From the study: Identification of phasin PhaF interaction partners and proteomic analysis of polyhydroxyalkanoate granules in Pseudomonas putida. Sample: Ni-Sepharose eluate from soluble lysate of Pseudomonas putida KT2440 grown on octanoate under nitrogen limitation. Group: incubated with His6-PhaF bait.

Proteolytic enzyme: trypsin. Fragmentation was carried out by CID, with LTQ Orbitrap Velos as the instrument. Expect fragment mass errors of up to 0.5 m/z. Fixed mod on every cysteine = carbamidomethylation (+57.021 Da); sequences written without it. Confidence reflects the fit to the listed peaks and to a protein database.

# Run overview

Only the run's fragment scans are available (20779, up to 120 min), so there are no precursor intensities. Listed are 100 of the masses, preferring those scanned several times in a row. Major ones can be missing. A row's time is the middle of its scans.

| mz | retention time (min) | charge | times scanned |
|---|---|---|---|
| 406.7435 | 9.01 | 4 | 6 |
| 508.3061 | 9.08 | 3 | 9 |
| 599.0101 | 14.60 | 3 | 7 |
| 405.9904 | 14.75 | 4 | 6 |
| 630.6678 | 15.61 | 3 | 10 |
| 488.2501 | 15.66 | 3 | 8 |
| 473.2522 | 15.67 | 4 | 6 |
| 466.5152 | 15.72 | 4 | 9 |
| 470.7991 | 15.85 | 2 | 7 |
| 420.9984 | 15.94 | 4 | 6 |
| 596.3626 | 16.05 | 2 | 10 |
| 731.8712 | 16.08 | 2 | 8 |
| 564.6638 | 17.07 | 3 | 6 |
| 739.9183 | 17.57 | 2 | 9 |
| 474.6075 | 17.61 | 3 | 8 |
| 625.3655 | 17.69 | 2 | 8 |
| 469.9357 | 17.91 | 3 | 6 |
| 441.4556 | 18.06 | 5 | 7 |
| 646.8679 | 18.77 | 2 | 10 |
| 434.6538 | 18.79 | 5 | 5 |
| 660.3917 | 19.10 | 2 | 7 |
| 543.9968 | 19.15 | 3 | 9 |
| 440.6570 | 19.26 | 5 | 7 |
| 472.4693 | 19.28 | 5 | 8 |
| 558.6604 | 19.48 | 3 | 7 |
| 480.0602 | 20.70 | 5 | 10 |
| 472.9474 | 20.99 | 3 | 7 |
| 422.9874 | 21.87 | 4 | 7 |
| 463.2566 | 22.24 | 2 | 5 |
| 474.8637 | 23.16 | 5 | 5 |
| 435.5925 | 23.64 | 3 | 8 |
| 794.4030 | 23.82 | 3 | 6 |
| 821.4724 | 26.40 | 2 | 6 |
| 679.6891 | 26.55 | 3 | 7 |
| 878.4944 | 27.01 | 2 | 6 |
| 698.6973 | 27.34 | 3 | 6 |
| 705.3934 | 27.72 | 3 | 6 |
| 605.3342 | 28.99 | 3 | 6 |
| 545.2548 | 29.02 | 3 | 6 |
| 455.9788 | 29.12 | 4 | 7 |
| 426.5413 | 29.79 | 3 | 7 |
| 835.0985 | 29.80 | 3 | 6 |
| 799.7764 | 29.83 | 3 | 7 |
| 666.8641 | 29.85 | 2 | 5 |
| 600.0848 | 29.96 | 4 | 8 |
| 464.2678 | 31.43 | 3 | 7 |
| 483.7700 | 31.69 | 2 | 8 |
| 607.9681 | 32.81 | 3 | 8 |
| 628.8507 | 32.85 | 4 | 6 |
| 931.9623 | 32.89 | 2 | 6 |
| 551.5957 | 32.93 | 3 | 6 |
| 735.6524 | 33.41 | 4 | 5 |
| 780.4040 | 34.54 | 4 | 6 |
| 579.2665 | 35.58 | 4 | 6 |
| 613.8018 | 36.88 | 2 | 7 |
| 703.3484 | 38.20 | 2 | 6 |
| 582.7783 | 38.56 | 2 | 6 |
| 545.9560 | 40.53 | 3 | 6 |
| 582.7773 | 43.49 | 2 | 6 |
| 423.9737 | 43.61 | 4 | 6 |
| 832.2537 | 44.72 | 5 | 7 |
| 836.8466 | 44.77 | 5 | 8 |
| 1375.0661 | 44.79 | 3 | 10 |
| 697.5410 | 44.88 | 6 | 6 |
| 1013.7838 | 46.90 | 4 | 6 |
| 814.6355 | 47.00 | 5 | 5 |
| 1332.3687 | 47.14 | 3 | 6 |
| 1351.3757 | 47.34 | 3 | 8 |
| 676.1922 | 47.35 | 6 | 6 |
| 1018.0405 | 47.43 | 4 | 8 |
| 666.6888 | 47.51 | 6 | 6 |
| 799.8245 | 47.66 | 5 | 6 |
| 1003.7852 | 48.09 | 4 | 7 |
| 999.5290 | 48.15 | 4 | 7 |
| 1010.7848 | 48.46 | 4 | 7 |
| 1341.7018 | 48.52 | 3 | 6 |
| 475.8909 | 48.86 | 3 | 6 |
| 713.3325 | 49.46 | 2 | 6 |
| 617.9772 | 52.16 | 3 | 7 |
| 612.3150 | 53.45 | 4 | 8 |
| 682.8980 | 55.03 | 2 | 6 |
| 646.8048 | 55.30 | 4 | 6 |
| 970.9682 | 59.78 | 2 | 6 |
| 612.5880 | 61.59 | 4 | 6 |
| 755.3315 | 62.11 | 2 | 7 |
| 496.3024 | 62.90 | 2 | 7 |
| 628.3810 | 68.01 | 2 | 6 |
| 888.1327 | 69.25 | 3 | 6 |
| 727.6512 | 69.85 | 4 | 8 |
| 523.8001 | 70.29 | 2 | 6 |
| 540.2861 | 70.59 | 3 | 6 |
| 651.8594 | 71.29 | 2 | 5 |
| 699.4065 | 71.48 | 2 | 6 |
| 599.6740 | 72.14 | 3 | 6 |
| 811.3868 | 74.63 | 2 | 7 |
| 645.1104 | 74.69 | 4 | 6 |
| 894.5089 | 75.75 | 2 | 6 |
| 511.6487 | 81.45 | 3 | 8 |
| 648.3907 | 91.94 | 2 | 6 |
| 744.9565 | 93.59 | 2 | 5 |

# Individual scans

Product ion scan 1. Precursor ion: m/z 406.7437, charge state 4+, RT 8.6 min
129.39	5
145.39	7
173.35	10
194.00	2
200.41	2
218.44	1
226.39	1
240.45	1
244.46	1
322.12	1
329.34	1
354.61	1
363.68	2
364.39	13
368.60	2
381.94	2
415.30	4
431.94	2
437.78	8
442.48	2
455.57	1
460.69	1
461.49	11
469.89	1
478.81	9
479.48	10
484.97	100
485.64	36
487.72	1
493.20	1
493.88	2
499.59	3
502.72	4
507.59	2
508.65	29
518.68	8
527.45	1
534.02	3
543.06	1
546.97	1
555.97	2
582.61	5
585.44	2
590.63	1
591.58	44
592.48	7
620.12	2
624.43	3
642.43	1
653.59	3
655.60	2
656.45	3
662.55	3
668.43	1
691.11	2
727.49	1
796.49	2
Marked peaks:
mz,ion
656.45,y7
364.39,y8++
478.81,y10++
591.58,y13++
655.60,y14++
508.65,y17+++
173.35,b2
484.97,b11++ or y16+++
Top hit: TAAAKPAGKTAAAKPAAK, 99%

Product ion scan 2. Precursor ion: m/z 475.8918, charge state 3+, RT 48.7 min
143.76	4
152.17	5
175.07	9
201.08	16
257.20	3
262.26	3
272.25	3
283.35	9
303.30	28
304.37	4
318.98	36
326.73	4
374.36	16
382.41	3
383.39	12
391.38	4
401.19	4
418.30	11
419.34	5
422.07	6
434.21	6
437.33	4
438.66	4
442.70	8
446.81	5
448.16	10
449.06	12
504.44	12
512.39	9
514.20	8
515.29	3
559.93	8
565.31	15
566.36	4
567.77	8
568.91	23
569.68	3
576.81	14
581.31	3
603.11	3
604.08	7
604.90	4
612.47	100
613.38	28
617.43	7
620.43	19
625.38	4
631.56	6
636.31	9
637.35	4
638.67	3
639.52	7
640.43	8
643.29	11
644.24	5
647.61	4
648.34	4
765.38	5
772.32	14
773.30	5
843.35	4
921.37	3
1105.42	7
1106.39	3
Marked peaks:
mz,ion
175.07,y1
272.25,y2
201.08,y3++
514.20,y4
446.81,y8++
303.30,b6++
568.91,b11-H2O++
448.16,b9-H2O++ or b9-NH3++
504.44,y9++ or b10-H2O++
515.29,y4 isotope
Top hit: VFGDDASGYLEPR, 90%

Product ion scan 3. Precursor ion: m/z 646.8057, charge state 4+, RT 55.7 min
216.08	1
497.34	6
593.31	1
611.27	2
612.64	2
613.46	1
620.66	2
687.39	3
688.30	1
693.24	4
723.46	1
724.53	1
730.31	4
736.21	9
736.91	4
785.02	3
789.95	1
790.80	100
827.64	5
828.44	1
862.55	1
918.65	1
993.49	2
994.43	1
Marked peaks:
mz,ion
612.64,y15+++
693.24,y17+++
736.21,y18+++
790.80,y19+++
Top hit: SQYEQLAEQNRKDAEAWFNEK, 90%

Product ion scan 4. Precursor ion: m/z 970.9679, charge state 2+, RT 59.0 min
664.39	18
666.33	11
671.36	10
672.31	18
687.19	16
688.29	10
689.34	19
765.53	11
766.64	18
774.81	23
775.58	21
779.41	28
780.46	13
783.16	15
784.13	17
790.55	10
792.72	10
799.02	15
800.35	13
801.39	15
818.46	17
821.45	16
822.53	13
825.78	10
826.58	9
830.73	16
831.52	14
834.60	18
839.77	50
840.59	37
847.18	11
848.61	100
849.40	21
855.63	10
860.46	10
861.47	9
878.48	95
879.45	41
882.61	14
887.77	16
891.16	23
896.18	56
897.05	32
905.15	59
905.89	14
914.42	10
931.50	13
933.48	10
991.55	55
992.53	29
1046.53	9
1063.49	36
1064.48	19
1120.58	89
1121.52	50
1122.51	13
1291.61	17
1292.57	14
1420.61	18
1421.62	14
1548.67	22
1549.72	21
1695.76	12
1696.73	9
Marked peaks:
mz,ion
1063.49,y9
914.42,y16++
664.39,b6
779.41,b7
878.48,b8
991.55,b9
1120.58,b10
1291.61,b12
1420.61,b13
1548.67,b14
1695.76,b15
848.61,b15++
905.15,b16++
1046.53,y9-NH3
860.46,b8-H2O
821.45,y7 or y14++
780.46,b7 isotope
879.45,b8 isotope
992.53,b9 isotope
1064.48,y9 isotope
1121.52,b10 isotope
1292.57,b12 isotope
1421.62,b13 isotope
1549.72,b14 isotope
1696.73,b15 isotope
Top hit: LGEHNIDVLEGNEQFIN, 99%

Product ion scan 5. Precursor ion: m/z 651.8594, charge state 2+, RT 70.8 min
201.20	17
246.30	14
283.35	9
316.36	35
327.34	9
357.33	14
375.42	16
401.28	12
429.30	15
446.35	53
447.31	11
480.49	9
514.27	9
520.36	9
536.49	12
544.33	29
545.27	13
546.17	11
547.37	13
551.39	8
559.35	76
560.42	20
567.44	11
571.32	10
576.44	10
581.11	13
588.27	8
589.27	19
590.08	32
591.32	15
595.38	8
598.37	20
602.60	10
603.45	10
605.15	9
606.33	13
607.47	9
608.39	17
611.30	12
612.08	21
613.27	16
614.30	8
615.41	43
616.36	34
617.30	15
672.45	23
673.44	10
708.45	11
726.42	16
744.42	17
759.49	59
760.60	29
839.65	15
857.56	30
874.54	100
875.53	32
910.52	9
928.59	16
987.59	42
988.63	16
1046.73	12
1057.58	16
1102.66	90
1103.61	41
Marked peaks:
mz,ion
246.30,y2
375.42,y3
446.35,y4
559.35,y5
672.45,y6
759.49,y7
874.54,y8
987.59,y9
1102.66,y10
608.39,y11++
201.20,b2
316.36,b3
429.30,b4
544.33,b5
744.42,b7
857.56,b8
928.59,b9
1057.58,b10
726.42,b7-H2O
910.52,b9-H2O
401.28,a4
447.31,y4 isotope
545.27,b5 isotope
560.42,y5 isotope
673.44,y6 isotope
760.60,y7 isotope
875.53,y8 isotope
988.63,y9 isotope
1103.61,y10 isotope
Top hit: SLDLDSIIAEVK, 99%

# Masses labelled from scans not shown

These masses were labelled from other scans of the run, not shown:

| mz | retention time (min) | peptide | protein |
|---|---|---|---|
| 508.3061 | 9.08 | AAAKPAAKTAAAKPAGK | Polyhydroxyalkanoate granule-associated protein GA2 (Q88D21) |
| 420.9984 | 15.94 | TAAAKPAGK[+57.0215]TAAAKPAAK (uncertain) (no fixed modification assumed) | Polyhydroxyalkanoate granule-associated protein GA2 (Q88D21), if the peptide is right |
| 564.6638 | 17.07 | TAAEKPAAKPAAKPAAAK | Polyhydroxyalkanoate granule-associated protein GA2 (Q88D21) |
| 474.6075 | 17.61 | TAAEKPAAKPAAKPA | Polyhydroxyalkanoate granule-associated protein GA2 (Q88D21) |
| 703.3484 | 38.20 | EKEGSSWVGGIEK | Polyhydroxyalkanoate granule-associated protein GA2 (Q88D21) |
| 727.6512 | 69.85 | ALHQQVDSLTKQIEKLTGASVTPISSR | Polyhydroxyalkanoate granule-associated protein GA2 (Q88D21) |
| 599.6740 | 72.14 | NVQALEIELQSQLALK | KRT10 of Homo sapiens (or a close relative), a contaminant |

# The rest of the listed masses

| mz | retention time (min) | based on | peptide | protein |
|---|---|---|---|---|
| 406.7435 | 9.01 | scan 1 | TAAAKPAGKTAAAKPAAK | Polyhydroxyalkanoate granule-associated protein GA2 (Q88D21) |
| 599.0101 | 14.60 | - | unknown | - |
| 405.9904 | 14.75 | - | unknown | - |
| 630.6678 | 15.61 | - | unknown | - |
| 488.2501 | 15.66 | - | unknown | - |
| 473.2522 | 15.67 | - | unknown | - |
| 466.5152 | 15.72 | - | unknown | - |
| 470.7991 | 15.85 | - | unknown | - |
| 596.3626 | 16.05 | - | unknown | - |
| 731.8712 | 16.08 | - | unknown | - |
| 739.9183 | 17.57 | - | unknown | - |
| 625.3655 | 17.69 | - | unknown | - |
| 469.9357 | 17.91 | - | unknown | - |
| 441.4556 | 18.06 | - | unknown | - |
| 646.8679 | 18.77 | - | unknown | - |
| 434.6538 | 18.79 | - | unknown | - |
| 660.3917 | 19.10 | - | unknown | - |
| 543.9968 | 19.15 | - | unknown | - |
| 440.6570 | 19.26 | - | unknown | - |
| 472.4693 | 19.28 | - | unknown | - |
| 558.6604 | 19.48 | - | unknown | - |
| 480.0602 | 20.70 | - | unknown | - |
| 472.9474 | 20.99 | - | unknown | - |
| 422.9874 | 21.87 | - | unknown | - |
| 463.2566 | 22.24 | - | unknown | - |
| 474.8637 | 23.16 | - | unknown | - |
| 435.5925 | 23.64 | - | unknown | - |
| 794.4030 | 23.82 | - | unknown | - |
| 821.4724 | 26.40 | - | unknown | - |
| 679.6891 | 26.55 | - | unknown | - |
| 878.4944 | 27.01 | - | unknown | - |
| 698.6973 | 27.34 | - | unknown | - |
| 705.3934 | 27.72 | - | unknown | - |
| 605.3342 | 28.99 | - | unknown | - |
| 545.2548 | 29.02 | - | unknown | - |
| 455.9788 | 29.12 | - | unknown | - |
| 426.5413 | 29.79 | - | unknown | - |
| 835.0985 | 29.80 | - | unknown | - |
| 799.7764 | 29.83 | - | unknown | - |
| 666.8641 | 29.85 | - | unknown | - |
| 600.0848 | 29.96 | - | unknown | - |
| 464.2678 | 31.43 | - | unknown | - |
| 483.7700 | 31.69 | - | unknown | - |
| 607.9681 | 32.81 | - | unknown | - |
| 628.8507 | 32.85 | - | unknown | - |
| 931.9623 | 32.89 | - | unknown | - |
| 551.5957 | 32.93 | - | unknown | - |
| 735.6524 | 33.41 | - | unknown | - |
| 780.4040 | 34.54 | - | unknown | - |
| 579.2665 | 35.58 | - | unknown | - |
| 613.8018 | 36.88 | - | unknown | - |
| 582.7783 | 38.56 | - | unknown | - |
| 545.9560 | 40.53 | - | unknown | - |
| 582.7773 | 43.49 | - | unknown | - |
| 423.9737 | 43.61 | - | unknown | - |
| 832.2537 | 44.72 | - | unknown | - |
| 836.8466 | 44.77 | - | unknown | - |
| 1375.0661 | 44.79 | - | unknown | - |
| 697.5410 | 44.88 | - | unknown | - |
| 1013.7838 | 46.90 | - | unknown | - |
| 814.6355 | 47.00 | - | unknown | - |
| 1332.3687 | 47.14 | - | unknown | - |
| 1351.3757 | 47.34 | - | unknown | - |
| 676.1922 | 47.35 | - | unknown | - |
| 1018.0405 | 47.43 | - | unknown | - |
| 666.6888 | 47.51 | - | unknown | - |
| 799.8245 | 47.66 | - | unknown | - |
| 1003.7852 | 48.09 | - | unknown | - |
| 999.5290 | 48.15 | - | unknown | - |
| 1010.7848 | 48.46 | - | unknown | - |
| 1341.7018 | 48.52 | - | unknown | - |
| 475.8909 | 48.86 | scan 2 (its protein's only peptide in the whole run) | VFGDDASGYLEPR | Lipoprotein (A0A140FWK0) (rests on one peptide) |
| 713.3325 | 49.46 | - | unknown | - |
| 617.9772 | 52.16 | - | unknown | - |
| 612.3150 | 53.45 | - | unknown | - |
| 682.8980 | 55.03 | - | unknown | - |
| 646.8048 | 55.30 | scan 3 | SQYEQLAEQNRKDAEAWFNEK | KRT10 of Homo sapiens (or a close relative), a contaminant |
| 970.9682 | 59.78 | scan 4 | LGEHNIDVLEGNEQFIN | Trypsin (P00761) of Sus scrofa, a contaminant |
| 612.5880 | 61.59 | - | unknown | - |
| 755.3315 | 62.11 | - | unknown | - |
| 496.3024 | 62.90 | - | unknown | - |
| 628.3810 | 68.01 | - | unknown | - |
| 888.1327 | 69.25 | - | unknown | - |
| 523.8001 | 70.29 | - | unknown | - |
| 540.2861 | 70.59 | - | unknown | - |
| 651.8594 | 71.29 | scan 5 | SLDLDSIIAEVK | KRT1 of Homo sapiens (or a close relative), a contaminant |
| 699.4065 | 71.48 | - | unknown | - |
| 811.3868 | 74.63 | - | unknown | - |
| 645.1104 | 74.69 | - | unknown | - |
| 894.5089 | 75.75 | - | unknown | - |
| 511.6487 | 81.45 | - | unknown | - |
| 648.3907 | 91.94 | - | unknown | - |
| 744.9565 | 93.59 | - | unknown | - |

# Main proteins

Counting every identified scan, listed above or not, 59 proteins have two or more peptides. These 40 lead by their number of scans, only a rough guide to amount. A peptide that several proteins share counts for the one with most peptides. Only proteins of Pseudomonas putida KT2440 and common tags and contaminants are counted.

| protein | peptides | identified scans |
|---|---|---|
| Polyhydroxyalkanoate granule-associated protein GA2 (PP_5007, Q88D21) | 83 | 1331 |
| Keratin, type I cytoskeletal 10 (KRT10, P13645, Homo sapiens), a common contaminant | 72 | 227 |
| Keratin, type II cytoskeletal 1 (KRT1, P04264, Homo sapiens), a common contaminant | 62 | 174 |
| Keratin, type II cytoskeletal 2 epidermal (KRT2, P35908, Homo sapiens), a common contaminant | 54 | 155 |
| Keratin, type I cytoskeletal 9 (KRT9, P35527, Homo sapiens), a common contaminant | 37 | 105 |
| Keratin, type I cytoskeletal 14 (KRT14, P02533, Homo sapiens), a common contaminant | 19 | 39 |
| Keratin, type II cytoskeletal 5 (KRT5, P13647, Homo sapiens), a common contaminant | 21 | 33 |
| Trypsin (P00761, Sus scrofa), a common contaminant | 8 | 24 |
| Acetyltransferase component of pyruvate dehydrogenase complex (aceF, Q88QZ6) | 10 | 21 |
| Hornerin (HRNR, Q86YZ3, Homo sapiens), a common contaminant | 7 | 20 |
| Poly granule-associated protein (PP_5008, Q88D20) | 10 | 18 |
| Albumin (ALB, P02769, Bos taurus), a common contaminant | 7 | 17 |
| ATP synthase subunit beta (atpD, Q88BX4) | 11 | 16 |
| Desmoglein-1 (DSG1, Q02413, Homo sapiens), a common contaminant | 9 | 16 |
| Keratin, type II cytoskeletal 6A (KRT6A, P02538, Homo sapiens), a common contaminant | 11 | 15 |
| Electron transfer flavoprotein-ubiquinone oxidoreductase (PP_4203, Q88F95) | 10 | 14 |
| ATP synthase subunit alpha (atpA, Q88BX2) | 11 | 13 |
| Keratin, type I cytoskeletal 16 (KRT16, P08779, Homo sapiens), a common contaminant | 10 | 13 |
| Urease accessory protein UreE (ureE, Q88J03) | 6 | 12 |
| Transcriptional regulator, TetR family (PP_5006, Q88D22) | 3 | 10 |
| Keratin, type I cytoskeletal 17 (KRT17, Q04695, Homo sapiens), a common contaminant | 7 | 9 |
| Elongation factor Tu-B (tufB, Q88QN7) | 5 | 9 |
| Basic-amino-acid specific porin OprD (oprD, Q88NK1) | 5 | 8 |
| Outer membrane porin F (oprF, Q88L46) | 5 | 8 |
| tRNA (cytidine/uridine-2'-O-)-methyltransferase TrmJ (trmJ, Q88PL1) | 4 | 8 |
| Agglutination protein (tolC, Q88EE6) | 6 | 7 |
| Adhesin (PP_0765, Q88PT3) | 4 | 7 |
| 30S ribosomal protein S1 (rpsA, Q88M03) | 5 | 6 |
| Long-chain fatty acid transporter (PP_1689, Q88M85) | 5 | 6 |
| Large ribosomal subunit protein bL21 (rplU, Q88Q10) | 4 | 6 |
| Filaggrin-2 (FLG2, Q5D862, Homo sapiens), a common contaminant | 4 | 6 |
| Probable malate:quinone oxidoreductase 3 (mqo3, Q88IS4) | 4 | 5 |
| Small ribosomal subunit protein uS4 (rpsD, Q88QL2) | 4 | 5 |
| Lipoprotein (PP_1325, Q88N87) | 4 | 4 |
| Small ribosomal subunit protein uS5 (rpsE, Q88QL8) | 3 | 4 |
| Succinate--CoA ligase [ADP-forming] subunit beta (sucC, Q88FB2) | 3 | 4 |
| Cell division protein FtsZ (ftsZ, Q59692) | 3 | 4 |
| Outer membrane protein H1 (oprH, Q88NM2) | 3 | 4 |
| Lipoprotein (PP_0753, Q88PU5) | 3 | 4 |
| ATP synthase gamma chain (atpG, Q88BX3) | 2 | 4 |